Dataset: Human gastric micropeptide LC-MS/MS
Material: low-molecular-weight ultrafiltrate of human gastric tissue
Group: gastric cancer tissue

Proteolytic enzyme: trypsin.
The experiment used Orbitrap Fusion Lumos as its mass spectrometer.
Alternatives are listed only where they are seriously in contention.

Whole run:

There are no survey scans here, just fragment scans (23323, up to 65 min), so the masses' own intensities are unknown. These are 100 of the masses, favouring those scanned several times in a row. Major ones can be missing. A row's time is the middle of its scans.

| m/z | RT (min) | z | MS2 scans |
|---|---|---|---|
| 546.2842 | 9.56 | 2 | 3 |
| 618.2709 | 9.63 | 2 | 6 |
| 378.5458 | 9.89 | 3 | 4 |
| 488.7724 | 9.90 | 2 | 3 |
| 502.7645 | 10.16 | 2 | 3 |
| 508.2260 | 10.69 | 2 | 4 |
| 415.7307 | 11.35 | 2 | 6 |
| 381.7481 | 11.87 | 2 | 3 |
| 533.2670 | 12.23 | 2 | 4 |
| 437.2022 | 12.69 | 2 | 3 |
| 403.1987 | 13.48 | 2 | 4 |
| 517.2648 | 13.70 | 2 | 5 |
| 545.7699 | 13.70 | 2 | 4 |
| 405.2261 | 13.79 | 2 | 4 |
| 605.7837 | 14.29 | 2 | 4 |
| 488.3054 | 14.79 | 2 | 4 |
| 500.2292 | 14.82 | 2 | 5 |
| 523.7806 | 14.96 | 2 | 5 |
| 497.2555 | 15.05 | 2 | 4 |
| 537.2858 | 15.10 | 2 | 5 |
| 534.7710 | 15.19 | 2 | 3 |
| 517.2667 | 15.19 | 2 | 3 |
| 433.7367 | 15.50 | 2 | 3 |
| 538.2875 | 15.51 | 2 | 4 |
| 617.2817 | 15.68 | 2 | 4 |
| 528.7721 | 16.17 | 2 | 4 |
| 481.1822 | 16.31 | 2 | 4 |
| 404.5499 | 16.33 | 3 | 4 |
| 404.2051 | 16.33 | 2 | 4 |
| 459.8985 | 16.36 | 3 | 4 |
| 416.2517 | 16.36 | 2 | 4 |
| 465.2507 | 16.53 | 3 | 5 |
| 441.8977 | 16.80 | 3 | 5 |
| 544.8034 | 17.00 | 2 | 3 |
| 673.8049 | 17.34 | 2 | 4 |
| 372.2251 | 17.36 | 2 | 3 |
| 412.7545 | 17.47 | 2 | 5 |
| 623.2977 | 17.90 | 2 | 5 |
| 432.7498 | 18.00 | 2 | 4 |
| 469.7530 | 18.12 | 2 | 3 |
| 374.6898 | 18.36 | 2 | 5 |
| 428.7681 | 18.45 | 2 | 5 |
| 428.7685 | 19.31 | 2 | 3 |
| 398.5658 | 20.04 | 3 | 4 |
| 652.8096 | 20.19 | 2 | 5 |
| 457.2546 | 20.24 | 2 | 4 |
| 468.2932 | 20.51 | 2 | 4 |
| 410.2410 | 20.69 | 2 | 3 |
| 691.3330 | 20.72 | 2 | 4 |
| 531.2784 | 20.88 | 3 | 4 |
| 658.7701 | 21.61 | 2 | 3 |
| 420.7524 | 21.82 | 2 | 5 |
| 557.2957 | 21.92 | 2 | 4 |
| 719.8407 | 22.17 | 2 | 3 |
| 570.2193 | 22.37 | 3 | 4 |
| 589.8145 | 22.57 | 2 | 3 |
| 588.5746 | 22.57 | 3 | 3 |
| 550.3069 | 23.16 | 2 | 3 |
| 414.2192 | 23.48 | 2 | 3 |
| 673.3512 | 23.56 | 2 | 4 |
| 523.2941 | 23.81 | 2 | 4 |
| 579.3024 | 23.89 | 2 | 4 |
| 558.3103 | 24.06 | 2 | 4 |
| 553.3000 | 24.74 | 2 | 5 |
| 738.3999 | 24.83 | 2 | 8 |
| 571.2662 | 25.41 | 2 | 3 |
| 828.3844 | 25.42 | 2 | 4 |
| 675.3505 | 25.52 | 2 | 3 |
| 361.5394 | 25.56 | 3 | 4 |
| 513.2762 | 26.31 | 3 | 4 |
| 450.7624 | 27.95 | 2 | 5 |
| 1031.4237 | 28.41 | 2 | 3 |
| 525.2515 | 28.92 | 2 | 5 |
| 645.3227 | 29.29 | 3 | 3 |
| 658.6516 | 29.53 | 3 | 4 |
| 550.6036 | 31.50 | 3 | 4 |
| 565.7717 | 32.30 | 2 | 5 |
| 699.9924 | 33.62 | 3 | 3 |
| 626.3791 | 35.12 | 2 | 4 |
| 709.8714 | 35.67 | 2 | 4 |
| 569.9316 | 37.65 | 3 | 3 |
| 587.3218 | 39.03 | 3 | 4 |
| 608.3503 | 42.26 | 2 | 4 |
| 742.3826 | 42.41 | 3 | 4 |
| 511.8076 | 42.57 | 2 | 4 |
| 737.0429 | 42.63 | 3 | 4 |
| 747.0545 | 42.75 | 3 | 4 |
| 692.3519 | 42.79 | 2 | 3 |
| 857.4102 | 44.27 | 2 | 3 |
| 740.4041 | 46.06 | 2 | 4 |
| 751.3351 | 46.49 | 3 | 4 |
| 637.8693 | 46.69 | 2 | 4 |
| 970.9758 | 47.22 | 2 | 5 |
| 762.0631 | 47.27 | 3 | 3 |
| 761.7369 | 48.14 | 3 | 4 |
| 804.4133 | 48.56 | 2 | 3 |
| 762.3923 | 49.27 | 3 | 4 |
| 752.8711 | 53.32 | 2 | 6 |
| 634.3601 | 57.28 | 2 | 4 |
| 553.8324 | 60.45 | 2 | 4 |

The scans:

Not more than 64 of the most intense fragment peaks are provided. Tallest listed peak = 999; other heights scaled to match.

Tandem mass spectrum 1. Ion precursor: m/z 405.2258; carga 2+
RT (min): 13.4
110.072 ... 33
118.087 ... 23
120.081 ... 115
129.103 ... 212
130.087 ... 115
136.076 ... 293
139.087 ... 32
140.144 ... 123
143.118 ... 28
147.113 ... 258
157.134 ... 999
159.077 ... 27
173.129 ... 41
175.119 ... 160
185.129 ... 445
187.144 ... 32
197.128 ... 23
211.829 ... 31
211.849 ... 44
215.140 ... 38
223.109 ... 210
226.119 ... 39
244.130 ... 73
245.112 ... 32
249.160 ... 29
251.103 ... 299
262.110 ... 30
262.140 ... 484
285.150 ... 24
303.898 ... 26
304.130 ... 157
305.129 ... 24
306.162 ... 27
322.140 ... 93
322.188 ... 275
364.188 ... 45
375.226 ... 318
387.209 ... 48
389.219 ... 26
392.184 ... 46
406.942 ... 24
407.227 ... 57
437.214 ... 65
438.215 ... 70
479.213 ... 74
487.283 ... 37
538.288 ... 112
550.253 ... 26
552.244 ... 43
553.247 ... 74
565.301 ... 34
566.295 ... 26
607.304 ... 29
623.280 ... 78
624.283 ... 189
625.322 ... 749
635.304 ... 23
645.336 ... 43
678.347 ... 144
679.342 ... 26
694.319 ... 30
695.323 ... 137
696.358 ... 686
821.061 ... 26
Best hit: LASYLDK
Estimated confidence: 0.99
Source protein: Keratin, type I cytoskeletal 10 (KRT10, P13645) (or a close relative), a common contaminant
Annotation: y1 = 147.113, y2 = 262.140, y3 = 375.226, y4 = 538.288, y5 = 625.322, y6 = 696.358, b2 = 185.129, y1-H2O = 129.103, y1-NH3 = 130.087, y2-H2O = 244.130, y2-NH3 = 245.112, y6-H2O = 678.347, a2 = 157.134, internal AS = 159.077, internal SY-CO = 223.109, internal SY = 251.103, internal ASY-H2O = 304.130, internal ASY = 322.140, internal SYL = 364.188, internal YLD = 392.184, internal SYLD = 479.213, Imm-Y = 136.076

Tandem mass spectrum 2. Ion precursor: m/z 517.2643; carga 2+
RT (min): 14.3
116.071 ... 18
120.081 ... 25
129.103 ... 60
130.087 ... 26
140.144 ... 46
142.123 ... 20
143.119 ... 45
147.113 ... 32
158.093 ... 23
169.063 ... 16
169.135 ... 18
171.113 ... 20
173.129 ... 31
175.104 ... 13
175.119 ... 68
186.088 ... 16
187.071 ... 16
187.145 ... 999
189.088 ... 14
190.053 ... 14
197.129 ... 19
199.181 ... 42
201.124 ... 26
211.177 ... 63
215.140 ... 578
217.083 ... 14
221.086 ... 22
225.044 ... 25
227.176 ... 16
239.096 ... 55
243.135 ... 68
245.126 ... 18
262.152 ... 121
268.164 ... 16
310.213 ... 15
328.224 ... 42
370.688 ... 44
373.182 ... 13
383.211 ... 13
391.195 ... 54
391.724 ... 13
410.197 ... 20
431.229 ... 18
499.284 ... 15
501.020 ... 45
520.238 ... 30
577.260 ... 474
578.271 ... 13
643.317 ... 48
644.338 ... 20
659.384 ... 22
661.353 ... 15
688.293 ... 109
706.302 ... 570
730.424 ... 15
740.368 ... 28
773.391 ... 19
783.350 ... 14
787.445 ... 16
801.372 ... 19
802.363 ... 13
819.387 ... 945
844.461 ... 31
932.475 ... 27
Best hit: TLLEGEESR
Estimated confidence: 0.99
Source protein: Keratin, type II cytoskeletal 1 (KRT1, P04264) (or a close relative), a common contaminant
Annotation: y1 = 175.119, y2 = 262.152, y3 = 391.195, y4 = 520.238, y5 = 577.260, y6 = 706.302, y7 = 819.387, y7²⁺ = 410.197, y8 = 932.475, b2 = 215.140, b3 = 328.224, y1-NH3 = 158.093, y2-NH3 = 245.126, y3-H2O = 373.182, y6-H2O = 688.293, y7-H2O = 801.372, y7-NH3 = 802.363, b2-H2O = 197.129, b3-H2O = 310.213, a2 = 187.145, internal EG-H2O = 169.063, internal EG = 187.071, internal ES-CO = 189.088, internal LL-CO = 199.181, internal ES = 217.083, internal LL = 227.176, internal LE = 243.135

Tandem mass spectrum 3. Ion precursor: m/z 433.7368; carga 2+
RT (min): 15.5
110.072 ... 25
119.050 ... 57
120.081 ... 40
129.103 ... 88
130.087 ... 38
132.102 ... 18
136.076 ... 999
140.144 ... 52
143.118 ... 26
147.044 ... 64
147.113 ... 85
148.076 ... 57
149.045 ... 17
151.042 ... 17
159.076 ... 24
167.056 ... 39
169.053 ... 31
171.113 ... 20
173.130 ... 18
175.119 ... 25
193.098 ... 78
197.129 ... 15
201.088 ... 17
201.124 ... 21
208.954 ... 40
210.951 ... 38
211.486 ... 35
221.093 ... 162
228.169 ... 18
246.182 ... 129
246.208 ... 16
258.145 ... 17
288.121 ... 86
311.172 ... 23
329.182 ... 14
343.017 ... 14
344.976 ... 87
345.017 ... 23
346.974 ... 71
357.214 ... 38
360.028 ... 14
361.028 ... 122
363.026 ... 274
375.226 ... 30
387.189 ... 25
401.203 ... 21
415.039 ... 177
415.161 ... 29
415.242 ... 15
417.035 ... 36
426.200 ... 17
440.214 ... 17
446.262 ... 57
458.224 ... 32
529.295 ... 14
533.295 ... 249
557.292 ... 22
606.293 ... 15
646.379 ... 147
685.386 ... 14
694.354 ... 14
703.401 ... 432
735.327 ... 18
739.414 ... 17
Best hit: YGLSAEVK
Estimated confidence: 0.99
Source protein: Calponin-1 (CNN1, P51911) (or a close relative)
Annotation: y1 = 147.113, y2 = 246.182, y3 = 375.226, y4 = 446.262, y5 = 533.295, y6 = 646.379, y7 = 703.401, b2 = 221.093, y1-H2O = 129.103, y1-NH3 = 130.087, y2-H2O = 228.169, y3-H2O = 357.214, y5-H2O²⁺ = 258.145, y7-H2O = 685.386, a2 = 193.098, internal GL-CO = 143.118, internal SA = 159.076, internal GL = 171.113, internal LS-CO = 173.130, internal AE = 201.088, internal LS = 201.124, internal SAE = 288.121, internal GLSA = 329.182, internal SAEV = 387.189, internal LSAE = 401.203, Imm-Y = 136.076

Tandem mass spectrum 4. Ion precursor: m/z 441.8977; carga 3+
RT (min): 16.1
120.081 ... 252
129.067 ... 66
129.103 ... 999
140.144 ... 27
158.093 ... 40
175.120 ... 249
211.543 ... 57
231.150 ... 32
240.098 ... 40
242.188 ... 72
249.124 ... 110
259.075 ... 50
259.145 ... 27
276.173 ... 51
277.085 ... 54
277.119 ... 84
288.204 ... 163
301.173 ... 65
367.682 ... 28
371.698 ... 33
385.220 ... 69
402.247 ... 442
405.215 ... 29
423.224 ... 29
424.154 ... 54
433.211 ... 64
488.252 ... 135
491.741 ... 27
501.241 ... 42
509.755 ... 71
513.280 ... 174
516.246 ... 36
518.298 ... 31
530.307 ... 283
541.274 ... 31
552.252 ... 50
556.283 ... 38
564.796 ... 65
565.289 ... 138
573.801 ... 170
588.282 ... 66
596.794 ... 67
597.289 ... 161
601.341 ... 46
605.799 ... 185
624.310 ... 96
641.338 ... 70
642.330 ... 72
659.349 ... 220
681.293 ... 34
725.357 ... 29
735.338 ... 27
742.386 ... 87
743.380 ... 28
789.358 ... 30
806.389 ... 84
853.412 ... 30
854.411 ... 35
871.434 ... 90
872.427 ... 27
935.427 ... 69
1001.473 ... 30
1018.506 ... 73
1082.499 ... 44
Best hit: IKFEM[+15.9949]EQNLR
Estimated confidence: 0.99
Source protein: Keratin, type I cytoskeletal 9 (KRT9, P35527) (or a close relative), a common contaminant
Annotation: y1 = 175.120, y2 = 288.204, y3 = 402.247, y4 = 530.307, y5 = 659.349, y6 = 806.389, y7 = 935.427, y8 = 1082.499, y9²⁺ = 605.799, b2 = 242.188, b4 = 518.298, y1-NH3 = 158.093, y3-NH3 = 385.220, y4-NH3 = 513.280, y5-H2O = 641.338, y6-CH4SO = 742.386, y6-NH3 = 789.358, y7-CH4SO = 871.434, y9-CH4SO²⁺ = 573.801, y9-H2O²⁺ = 596.794, y9-NH3²⁺ = 597.289, internal FE-CO = 249.124, internal EM[+15.9949]-H2O = 259.075, internal KF = 276.173, internal EM[+15.9949] = 277.085, internal FE = 277.119, internal KFE = 405.215, internal FEM[+15.9949] = 424.154, internal KFEM[+15.9949] = 552.252, Imm-F = 120.081

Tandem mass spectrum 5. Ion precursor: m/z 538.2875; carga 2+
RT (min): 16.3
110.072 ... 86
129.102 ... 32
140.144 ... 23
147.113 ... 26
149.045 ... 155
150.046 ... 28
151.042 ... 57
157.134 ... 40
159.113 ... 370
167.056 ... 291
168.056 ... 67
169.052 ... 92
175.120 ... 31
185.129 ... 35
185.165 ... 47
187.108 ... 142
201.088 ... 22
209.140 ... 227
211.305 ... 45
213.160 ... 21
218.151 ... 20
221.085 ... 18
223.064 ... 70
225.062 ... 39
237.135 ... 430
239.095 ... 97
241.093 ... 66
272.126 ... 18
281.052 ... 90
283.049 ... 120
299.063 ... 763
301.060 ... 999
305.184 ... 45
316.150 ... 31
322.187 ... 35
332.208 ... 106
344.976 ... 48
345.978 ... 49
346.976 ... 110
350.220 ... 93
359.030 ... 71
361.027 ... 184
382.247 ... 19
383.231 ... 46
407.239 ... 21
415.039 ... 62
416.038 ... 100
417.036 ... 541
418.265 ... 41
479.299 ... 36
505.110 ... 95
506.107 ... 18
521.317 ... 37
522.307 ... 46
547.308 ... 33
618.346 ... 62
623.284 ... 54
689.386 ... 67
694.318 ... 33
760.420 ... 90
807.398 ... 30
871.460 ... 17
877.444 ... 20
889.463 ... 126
Best hit: SVEAAAELSAK
Estimated confidence: 0.99
Source protein: Parathymosin (PTMS, P20962)
Annotation: y1 = 147.113, y2 = 218.151, y3 = 305.184, y4 = 418.265, y5 = 547.308, y6 = 618.346, y7 = 689.386, y8 = 760.420, y9 = 889.463, b2 = 187.108, b3 = 316.150, y1-H2O = 129.102, y9-H2O = 871.460, a2 = 159.113

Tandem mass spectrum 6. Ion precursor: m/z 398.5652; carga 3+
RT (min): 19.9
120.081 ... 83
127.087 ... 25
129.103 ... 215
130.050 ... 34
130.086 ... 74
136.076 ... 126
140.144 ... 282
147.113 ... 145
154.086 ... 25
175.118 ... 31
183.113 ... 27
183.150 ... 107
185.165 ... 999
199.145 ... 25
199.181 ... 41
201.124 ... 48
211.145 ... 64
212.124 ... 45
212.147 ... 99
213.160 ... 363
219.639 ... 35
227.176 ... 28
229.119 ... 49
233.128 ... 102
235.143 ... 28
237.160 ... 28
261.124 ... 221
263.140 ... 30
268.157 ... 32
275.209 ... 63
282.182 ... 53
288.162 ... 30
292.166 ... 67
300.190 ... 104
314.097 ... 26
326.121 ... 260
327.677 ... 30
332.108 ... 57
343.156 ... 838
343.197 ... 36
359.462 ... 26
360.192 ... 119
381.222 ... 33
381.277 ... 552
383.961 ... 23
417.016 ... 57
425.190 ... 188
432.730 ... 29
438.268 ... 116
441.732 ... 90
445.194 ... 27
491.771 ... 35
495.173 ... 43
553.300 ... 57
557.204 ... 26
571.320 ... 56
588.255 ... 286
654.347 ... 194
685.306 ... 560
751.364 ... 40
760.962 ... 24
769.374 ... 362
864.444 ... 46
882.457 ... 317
Best hit: VLVLDTDYKK
Estimated confidence: 0.99
Source protein: Beta-lactoglobulin (LGB, P02754, Bos taurus), a common contaminant
Annotation: y1 = 147.113, y2 = 275.209, y3 = 438.268, y3²⁺ = 219.639, y4 = 553.300, y5 = 654.347, y5²⁺ = 327.677, y6 = 769.374, y7 = 882.457, y7²⁺ = 441.732, b2 = 213.160, y1-H2O = 129.103, y1-NH3 = 130.086, y6-H2O = 751.364, y7-H2O = 864.444, y7-H2O²⁺ = 432.730, a2 = 185.165, internal DTD-H2O = 314.097, internal DTD = 332.108, internal LDTD = 445.194, internal DTDY = 495.173, Imm-Y = 136.076

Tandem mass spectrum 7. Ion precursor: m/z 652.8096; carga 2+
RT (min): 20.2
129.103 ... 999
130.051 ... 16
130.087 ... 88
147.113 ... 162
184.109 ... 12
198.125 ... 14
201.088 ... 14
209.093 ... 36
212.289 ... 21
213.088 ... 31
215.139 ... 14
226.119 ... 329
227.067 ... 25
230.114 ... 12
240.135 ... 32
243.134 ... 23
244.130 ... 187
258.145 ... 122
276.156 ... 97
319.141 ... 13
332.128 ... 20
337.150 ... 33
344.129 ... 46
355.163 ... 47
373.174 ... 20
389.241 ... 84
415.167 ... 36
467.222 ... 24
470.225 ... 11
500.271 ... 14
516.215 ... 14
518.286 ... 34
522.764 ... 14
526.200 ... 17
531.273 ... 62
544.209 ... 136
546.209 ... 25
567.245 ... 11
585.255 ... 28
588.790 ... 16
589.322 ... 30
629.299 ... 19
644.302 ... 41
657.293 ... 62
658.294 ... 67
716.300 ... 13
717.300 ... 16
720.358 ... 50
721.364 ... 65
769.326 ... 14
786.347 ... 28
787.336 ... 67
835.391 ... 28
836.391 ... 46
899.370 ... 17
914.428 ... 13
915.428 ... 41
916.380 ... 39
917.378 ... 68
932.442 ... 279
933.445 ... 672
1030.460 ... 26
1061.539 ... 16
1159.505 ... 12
Best hit: [+42.0106]-SDKPDMAEIEK
Estimated confidence: 0.99
Source protein: Thymosin beta-4 (TMSB4X, P62328)
Annotation: y1 = 147.113, y2 = 276.156, y3 = 389.241, y4 = 518.286, y5 = 589.322, y6 = 720.358, y7 = 835.391, y8 = 932.442, b1 = 130.051, b3 = 373.174, b4 = 470.225, b5 = 585.255, b6 = 716.300, b7 = 787.336, b8 = 916.380, y1-H2O = 129.103, y1-NH3 = 130.087, y2-H2O = 258.145, y4-H2O = 500.271, y8-H2O = 914.428, y8-NH3 = 915.428, b2-H2O = 227.067, b3-H2O = 355.163, b5-H2O = 567.245, b7-H2O = 769.326, parent-NH3²⁺ = 644.302, internal MAE = 332.128, internal PDM = 344.129, internal PDMA = 415.167, internal PDMAE = 544.209, internal PDMAEI = 657.293

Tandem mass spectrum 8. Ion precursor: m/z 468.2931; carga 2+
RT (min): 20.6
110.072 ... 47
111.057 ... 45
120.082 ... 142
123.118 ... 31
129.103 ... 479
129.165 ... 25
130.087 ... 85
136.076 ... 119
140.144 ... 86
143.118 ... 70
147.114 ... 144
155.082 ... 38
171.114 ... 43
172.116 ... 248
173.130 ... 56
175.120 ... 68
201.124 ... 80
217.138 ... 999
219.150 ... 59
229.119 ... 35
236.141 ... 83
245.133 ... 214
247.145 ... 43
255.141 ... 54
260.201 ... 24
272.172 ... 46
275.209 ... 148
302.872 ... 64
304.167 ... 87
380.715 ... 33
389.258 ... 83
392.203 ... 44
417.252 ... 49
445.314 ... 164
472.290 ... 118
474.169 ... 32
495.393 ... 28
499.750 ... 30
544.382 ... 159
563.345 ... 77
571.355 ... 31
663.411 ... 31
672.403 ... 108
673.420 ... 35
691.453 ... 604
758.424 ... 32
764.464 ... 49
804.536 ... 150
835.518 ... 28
Best hit: MIFVGIKK
Estimated confidence: 0.99
Source protein: Cytochrome c (CYCS, P99999)
Annotation: y1 = 147.114, y2 = 275.209, y4 = 445.314, y5 = 544.382, y6 = 691.453, y7 = 804.536, b2 = 245.133, b3 = 392.203, y1-H2O = 129.103, y1-NH3 = 130.087, a2 = 217.138, internal GI-CO = 143.118, internal GI = 171.114, internal FV-CO = 219.150, internal FV = 247.145, internal FVG = 304.167, internal IFVG = 417.252, Imm-F = 120.082

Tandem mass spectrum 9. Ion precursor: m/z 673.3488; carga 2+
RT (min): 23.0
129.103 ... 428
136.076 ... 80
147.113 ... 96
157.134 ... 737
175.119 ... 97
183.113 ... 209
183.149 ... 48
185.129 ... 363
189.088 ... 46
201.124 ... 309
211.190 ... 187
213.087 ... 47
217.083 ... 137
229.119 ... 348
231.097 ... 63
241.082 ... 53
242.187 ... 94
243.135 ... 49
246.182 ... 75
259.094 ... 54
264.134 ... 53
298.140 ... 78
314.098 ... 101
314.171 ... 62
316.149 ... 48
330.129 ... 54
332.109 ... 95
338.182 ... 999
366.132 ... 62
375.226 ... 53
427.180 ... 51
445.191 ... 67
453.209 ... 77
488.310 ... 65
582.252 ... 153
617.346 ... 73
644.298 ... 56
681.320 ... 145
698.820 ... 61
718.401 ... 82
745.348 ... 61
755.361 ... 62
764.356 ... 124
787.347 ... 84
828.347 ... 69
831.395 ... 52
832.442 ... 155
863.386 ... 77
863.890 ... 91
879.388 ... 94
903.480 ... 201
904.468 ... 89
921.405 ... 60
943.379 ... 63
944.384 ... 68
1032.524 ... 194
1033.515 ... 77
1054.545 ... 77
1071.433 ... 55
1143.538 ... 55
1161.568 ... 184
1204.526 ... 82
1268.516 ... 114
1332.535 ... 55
Best hit: ALEEANTELEVK
Estimated confidence: 0.99
Source protein: Keratin, type I cytoskeletal 17 (KRT17, Q04695) (or a close relative), a common contaminant
Annotation: y1 = 147.113, y2 = 246.182, y3 = 375.226, y4 = 488.310, y5 = 617.346, y6 = 718.401, y7 = 832.442, y8 = 903.480, y9 = 1032.524, y10 = 1161.568, b2 = 185.129, b3 = 314.171, y1-H2O = 129.103, a2 = 157.134, internal EEA = 330.129

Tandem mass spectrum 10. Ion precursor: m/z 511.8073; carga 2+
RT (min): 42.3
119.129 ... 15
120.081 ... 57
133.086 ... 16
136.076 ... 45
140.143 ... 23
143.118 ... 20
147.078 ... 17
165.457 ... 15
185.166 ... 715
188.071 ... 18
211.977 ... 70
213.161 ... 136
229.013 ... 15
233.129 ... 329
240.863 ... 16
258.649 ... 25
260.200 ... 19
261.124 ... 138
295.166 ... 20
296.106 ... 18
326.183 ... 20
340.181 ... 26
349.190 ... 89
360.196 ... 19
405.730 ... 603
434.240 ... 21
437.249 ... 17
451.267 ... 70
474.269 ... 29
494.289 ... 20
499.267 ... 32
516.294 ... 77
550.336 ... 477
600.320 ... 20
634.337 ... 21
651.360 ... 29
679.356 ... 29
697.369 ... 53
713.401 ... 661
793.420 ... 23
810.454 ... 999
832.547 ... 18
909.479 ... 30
Best hit: VIPYVRYL
Estimated confidence: 0.99
Source protein: Alpha-S2-casein (CSN1S2, P02663, Bos taurus), a common contaminant
Annotation: y2 = 295.166, y3 = 451.267, y4 = 550.336, y5 = 713.401, y6 = 810.454, y6²⁺ = 405.730, b2 = 213.161, y3-NH3 = 434.240, y6-NH3 = 793.420, a2 = 185.166, internal PY-CO = 233.129, internal PY = 261.124, internal PYV = 360.196, internal PYVR = 516.294, internal PYVRY = 679.356, Imm-Y = 136.076

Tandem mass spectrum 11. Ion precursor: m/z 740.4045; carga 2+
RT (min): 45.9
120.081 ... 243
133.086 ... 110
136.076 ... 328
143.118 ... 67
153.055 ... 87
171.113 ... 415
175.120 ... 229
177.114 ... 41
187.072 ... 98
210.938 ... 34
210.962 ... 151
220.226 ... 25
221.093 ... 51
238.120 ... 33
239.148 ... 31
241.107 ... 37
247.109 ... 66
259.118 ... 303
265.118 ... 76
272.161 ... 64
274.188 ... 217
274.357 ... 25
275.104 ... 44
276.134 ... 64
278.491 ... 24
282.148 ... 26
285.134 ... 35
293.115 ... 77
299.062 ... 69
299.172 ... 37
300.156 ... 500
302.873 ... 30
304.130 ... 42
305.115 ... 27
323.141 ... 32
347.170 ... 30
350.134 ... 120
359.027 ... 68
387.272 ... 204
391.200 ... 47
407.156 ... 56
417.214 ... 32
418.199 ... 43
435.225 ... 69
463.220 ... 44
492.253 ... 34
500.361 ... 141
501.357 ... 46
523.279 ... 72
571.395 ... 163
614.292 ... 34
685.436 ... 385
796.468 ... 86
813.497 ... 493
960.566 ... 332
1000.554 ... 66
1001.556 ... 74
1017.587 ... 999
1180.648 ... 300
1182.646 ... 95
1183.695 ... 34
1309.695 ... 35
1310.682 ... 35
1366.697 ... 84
Best hit: LGEYGFQNALIVR
Estimated confidence: 0.99
Source protein: Albumin (ALB, P02769, Bos taurus), a common contaminant
Annotation: y1 = 175.120, y2 = 274.188, y3 = 387.272, y4 = 500.361, y5 = 571.395, y6 = 685.436, y7 = 813.497, y8 = 960.566, y9 = 1017.587, y10 = 1180.648, y11 = 1309.695, b2 = 171.113, b3 = 300.156, b4 = 463.220, y7-NH3 = 796.468, y9-NH3 = 1000.554, b3-H2O = 282.148, a2 = 143.118, a3 = 272.161, a4 = 435.225, internal GE = 187.072, internal YG = 221.093, internal EY-CO = 265.118, internal EY-H2O = 275.104, internal FQ = 276.134, internal EY = 293.115, internal NAL = 299.172, internal GEY = 350.134, internal GEYG = 407.156, Imm-F = 120.081, Imm-Y = 136.076, y9-NH3 13C = 1001.556

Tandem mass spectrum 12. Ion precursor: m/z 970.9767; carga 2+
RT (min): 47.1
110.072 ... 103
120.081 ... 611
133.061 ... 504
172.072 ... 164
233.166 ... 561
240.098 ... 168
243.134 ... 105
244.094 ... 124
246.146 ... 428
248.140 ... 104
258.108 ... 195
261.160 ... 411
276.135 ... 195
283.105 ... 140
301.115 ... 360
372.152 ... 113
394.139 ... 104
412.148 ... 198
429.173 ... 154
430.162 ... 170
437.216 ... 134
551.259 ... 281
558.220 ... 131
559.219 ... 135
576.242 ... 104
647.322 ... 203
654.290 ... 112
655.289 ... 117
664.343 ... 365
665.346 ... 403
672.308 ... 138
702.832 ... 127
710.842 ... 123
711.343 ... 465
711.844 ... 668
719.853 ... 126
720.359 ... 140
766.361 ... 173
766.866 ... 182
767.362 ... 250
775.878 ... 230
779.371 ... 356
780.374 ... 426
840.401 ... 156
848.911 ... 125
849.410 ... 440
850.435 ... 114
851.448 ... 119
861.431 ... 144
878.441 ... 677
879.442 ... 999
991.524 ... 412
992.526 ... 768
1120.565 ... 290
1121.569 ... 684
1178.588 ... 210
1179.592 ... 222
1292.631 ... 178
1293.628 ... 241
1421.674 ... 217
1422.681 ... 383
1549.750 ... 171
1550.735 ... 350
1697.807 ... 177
Best hit: LGEHNIDVLEGNEQFIN
Estimated confidence: 0.99
Source protein: Trypsin (P00761, Sus scrofa), a common contaminant
Annotation: y1 = 133.061, y2 = 246.146, b4 = 437.216, b5 = 551.259, b6 = 664.343, b7 = 779.371, b8 = 878.441, b9 = 991.524, b10 = 1120.565, b13²⁺ = 710.842, b6-NH3 = 647.322, b14-NH3²⁺ = 766.361, internal EGN-H2O = 283.105, internal EGN = 301.115, internal NEQ = 372.152, internal GNEQ = 429.173, Imm-H = 110.072, Imm-F = 120.081, b14-NH3²⁺ 13C = 766.866, b14-NH3²⁺ 13C2 = 767.362

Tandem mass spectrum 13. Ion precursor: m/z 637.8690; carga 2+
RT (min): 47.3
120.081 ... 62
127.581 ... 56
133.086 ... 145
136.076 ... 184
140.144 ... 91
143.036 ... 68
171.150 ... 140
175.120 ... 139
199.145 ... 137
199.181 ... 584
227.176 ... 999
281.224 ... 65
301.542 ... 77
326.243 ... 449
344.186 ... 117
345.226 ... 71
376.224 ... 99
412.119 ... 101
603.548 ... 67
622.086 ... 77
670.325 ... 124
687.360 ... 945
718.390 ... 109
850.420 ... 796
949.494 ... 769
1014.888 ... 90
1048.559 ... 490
Best hit: LLVVYPWTQR
Estimated confidence: 0.99
Source protein: Hemoglobin subunit beta (HBB, P68871) (or a close relative)
Annotation: y1 = 175.120, y5 = 687.360, y5²⁺ = 344.186, y6 = 850.420, y7 = 949.494, y8 = 1048.559, b2 = 227.176, b3 = 326.243, y5-NH3 = 670.325, a2 = 199.181, internal VV-CO = 171.150, internal VV = 199.145, Imm-Y = 136.076

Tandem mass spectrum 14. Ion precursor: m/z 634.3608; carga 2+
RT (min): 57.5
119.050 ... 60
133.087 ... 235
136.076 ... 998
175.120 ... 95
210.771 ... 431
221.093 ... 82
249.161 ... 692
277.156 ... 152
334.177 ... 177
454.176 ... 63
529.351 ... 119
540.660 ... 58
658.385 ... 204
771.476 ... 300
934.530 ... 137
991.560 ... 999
Best hit: YLGYLEQLLR
Estimated confidence: 0.99
Source protein: Alpha-S1-casein (CSN1S1, P02662, Bos taurus), a common contaminant
Annotation: y1 = 175.120, y4 = 529.351, y5 = 658.385, y6 = 771.476, y7 = 934.530, y8 = 991.560, b2 = 277.156, b3 = 334.177, a2 = 249.161, internal GY = 221.093, Imm-Y = 136.076

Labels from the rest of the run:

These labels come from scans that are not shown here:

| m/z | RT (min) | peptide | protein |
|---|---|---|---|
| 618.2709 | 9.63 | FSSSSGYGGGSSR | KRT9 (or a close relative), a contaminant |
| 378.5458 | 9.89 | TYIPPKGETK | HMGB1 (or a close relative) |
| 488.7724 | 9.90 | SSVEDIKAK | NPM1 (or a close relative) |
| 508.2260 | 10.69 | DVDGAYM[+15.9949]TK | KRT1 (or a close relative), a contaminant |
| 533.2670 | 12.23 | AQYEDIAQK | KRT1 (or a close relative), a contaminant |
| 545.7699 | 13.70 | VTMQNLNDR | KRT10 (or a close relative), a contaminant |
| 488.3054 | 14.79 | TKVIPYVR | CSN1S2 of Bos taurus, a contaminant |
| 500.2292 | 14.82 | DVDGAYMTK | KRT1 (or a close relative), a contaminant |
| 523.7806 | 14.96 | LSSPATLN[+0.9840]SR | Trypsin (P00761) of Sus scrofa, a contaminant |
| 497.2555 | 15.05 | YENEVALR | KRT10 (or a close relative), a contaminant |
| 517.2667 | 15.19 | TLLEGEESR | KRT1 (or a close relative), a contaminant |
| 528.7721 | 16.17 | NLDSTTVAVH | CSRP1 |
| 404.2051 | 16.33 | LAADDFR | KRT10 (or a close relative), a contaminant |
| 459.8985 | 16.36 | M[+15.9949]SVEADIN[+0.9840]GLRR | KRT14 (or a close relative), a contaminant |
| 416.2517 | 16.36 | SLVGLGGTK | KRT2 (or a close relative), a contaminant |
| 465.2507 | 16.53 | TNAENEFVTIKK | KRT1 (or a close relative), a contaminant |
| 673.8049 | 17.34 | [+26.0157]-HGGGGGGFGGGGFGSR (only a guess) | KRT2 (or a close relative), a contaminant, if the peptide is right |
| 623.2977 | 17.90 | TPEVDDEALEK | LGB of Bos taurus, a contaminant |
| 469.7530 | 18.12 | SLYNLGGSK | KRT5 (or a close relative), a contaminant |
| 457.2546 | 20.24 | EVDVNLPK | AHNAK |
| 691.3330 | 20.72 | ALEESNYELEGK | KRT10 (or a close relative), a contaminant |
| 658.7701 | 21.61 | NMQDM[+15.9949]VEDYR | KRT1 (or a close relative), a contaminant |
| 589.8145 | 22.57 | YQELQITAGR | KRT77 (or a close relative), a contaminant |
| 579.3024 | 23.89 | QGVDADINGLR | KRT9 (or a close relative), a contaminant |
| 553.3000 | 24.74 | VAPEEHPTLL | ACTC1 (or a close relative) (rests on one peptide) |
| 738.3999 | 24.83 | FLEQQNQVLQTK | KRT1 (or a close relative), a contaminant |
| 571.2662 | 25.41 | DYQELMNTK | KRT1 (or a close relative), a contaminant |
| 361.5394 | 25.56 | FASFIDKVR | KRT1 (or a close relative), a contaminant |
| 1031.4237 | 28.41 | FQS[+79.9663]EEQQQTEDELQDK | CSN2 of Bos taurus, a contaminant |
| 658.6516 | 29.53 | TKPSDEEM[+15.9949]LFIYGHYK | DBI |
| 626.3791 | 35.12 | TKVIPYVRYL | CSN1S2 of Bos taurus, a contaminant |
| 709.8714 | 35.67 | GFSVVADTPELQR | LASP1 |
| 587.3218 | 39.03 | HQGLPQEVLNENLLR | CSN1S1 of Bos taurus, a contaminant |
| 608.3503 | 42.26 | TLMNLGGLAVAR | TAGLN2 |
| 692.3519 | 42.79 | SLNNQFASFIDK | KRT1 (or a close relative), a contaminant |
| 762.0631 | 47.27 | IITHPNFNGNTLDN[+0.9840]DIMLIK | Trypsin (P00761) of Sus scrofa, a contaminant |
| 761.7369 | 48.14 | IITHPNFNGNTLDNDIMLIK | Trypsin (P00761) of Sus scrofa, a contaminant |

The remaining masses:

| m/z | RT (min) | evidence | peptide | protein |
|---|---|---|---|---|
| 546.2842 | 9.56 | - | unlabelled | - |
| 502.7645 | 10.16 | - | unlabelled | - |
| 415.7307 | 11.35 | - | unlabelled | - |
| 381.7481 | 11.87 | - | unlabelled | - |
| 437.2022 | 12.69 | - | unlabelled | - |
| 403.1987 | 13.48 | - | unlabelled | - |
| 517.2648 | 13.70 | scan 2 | TLLEGEESR | KRT1 (or a close relative), a contaminant |
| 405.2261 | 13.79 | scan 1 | LASYLDK | KRT10 (or a close relative), a contaminant |
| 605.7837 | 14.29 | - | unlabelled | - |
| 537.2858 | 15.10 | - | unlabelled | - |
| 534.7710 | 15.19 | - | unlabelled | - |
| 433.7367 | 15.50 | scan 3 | YGLSAEVK | CNN1 (or a close relative) |
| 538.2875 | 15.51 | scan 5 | SVEAAAELSAK | PTMS |
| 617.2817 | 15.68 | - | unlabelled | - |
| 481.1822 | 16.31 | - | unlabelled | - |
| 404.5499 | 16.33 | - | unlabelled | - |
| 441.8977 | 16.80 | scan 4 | IKFEM[+15.9949]EQNLR | KRT9 (or a close relative), a contaminant |
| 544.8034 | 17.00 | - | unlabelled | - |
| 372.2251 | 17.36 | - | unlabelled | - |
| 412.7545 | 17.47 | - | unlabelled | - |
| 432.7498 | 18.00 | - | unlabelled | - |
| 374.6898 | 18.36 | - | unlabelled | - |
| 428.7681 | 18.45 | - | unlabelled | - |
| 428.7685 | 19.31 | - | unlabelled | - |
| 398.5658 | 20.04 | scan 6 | VLVLDTDYKK | LGB of Bos taurus, a contaminant |
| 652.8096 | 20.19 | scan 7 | [+42.0106]-SDKPDMAEIEK | TMSB4X |
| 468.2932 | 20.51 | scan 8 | MIFVGIKK | CYCS |
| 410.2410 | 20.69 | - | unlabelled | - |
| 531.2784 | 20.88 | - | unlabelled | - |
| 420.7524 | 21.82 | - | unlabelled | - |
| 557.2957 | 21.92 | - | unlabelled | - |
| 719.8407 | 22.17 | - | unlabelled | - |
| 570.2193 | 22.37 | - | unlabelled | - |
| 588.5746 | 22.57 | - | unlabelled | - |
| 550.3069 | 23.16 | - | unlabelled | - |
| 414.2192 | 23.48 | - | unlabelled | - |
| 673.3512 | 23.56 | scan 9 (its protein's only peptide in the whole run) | ALEEANTELEVK | KRT17 (or a close relative), a contaminant (rests on one peptide) |
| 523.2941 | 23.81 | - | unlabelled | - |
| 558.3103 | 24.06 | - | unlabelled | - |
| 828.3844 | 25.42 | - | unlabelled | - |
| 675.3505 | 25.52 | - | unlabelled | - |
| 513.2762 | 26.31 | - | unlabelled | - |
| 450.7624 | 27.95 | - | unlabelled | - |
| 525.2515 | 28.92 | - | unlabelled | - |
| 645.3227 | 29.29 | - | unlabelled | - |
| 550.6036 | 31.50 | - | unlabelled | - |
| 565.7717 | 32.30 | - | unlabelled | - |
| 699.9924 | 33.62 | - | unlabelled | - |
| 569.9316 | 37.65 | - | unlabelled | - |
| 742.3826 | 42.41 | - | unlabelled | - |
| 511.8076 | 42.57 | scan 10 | VIPYVRYL | CSN1S2 of Bos taurus, a contaminant |
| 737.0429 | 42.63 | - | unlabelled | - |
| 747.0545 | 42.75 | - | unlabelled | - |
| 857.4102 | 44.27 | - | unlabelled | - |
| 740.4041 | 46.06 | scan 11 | LGEYGFQNALIVR | ALB of Bos taurus, a contaminant |
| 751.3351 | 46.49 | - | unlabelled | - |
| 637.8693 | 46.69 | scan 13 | LLVVYPWTQR | HBB (or a close relative) |
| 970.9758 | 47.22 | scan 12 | LGEHNIDVLEGNEQFIN | Trypsin (P00761) of Sus scrofa, a contaminant |
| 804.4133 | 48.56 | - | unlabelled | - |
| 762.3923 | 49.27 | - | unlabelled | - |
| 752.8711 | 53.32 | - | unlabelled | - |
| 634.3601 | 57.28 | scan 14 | YLGYLEQLLR | CSN1S1 of Bos taurus, a contaminant |
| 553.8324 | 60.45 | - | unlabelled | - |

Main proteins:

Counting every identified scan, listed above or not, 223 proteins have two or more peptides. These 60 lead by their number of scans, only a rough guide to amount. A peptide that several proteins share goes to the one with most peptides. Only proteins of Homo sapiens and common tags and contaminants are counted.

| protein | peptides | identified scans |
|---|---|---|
| Trypsin (P00761, Sus scrofa), a common contaminant | 10 | 135 |
| Keratin, type II cytoskeletal 1 (KRT1, P04264), a common contaminant | 45 | 127 |
| Keratin, type I cytoskeletal 10 (KRT10, P13645), a common contaminant | 24 | 83 |
| Keratin, type II cytoskeletal 2 epidermal (KRT2, P35908), a common contaminant | 36 | 81 |
| Keratin, type I cytoskeletal 9 (KRT9, P35527), a common contaminant | 20 | 58 |
| Transgelin (TAGLN, Q01995) | 23 | 51 |
| Caldesmon (CALD1, Q05682) | 30 | 38 |
| Neuroblast differentiation-associated protein AHNAK (AHNAK, Q09666) | 30 | 33 |
| Keratin, type II cytoskeletal 5 (KRT5, P13647), a common contaminant | 23 | 30 |
| Ubiquitin-ribosomal protein eL40 fusion protein (UBA52, P62987) (or a close relative) | 7 | 26 |
| Actin, cytoplasmic 2 (ACTG1, P63261) (or a close relative) | 12 | 24 |
| Beta-lactoglobulin (LGB, P02754, Bos taurus), a common contaminant | 11 | 23 |
| Thymosin beta-4 (TMSB4X, P62328) | 12 | 22 |
| Fibrinogen alpha chain (FGA, P02671) | 13 | 19 |
| Alpha-S1-casein (CSN1S1, P02662, Bos taurus), a common contaminant | 10 | 18 |
| Lysozyme C (LYZ, P61626) | 7 | 17 |
| Calponin-1 (CNN1, P51911) | 12 | 16 |
| Keratin, type I cytoskeletal 14 (KRT14, P02533), a common contaminant | 12 | 16 |
| Alpha-S2-casein (CSN1S2, P02663, Bos taurus), a common contaminant | 12 | 16 |
| Src substrate cortactin (CTTN, Q14247) | 15 | 15 |
| Synemin (SYNM, O15061) | 14 | 15 |
| LIM and SH3 domain protein 1 (LASP1, Q14847) | 11 | 14 |
| Histone H1.5 (H1-5, P16401) | 8 | 14 |
| Thymosin beta-10 (TMSB10, P63313) | 6 | 14 |
| High mobility group protein B1 (HMGB1, P09429) | 8 | 13 |
| Transgelin-2 (TAGLN2, P37802) | 7 | 13 |
| Kappa-casein (CSN3, P02668, Bos taurus), a common contaminant | 6 | 13 |
| Histone H1.4 (H1-4, P10412) | 8 | 12 |
| Vimentin (VIM, P08670) | 8 | 12 |
| Desmoplakin (DSP, P15924) | 8 | 11 |
| Hemoglobin subunit beta (HBB, P68871) | 8 | 11 |
| Sorbin and SH3 domain-containing protein 1 (SORBS1, Q9BX66) | 10 | 10 |
| SERPINE1 mRNA-binding protein 1 (SERBP1, Q8NC51) | 9 | 10 |
| Hornerin (HRNR, Q86YZ3), a common contaminant | 9 | 10 |
| Beta-casein (CSN2, P02666, Bos taurus), a common contaminant | 8 | 10 |
| Elongation factor 1-alpha 1 (EEF1A1, P68104) (or a close relative) | 4 | 10 |
| Stathmin (STMN1, P16949) | 9 | 9 |
| Filaggrin-2 (FLG2, Q5D862), a common contaminant | 7 | 9 |
| Smoothelin (SMTN, P53814) | 6 | 9 |
| Prothymosin alpha (PTMA, P06454) | 6 | 9 |
| Parathymosin (PTMS, P20962) | 5 | 9 |
| Acyl-CoA-binding protein (DBI, P07108) | 4 | 9 |
| Thyroid hormone receptor-associated protein 3 (THRAP3, Q9Y2W1) | 8 | 8 |
| Microtubule-associated protein 4 (MAP4, P27816) | 8 | 8 |
| Heterogeneous nuclear ribonucleoproteins A2/B1 (HNRNPA2B1, P22626) | 7 | 8 |
| Large ribosomal subunit protein uL23 (RPL23A, P62750) | 6 | 8 |
| Cytochrome c (CYCS, P99999) | 5 | 8 |
| Keratin, type II cytoskeletal 8 (KRT8, P05787) | 5 | 8 |
| Eukaryotic translation initiation factor 3 subunit A (EIF3A, Q14152) | 7 | 7 |
| Hematopoietic lineage cell-specific protein (HCLS1, P14317) | 7 | 7 |
| Ladinin-1 (LAD1, O00515) | 7 | 7 |
| Bcl-2-associated transcription factor 1 (BCLAF1, Q9NYF8) | 6 | 7 |
| Ezrin (EZR, P15311) | 6 | 7 |
| Synaptopodin-2 (SYNPO2, Q9UMS6) | 5 | 7 |
| Eukaryotic translation initiation factor 4B (EIF4B, P23588) | 5 | 7 |
| Peptidyl-prolyl cis-trans isomerase A (PPIA, P62937) | 5 | 7 |
| Endothelial differentiation-related factor 1 (EDF1, O60869) | 4 | 7 |
| Large ribosomal subunit protein eL38 (RPL38, P63173) | 3 | 7 |
| Small ubiquitin-related modifier 2 (SUMO2, P61956) | 3 | 7 |
| LIM domain and actin-binding protein 1 (LIMA1, Q9UHB6) | 6 | 6 |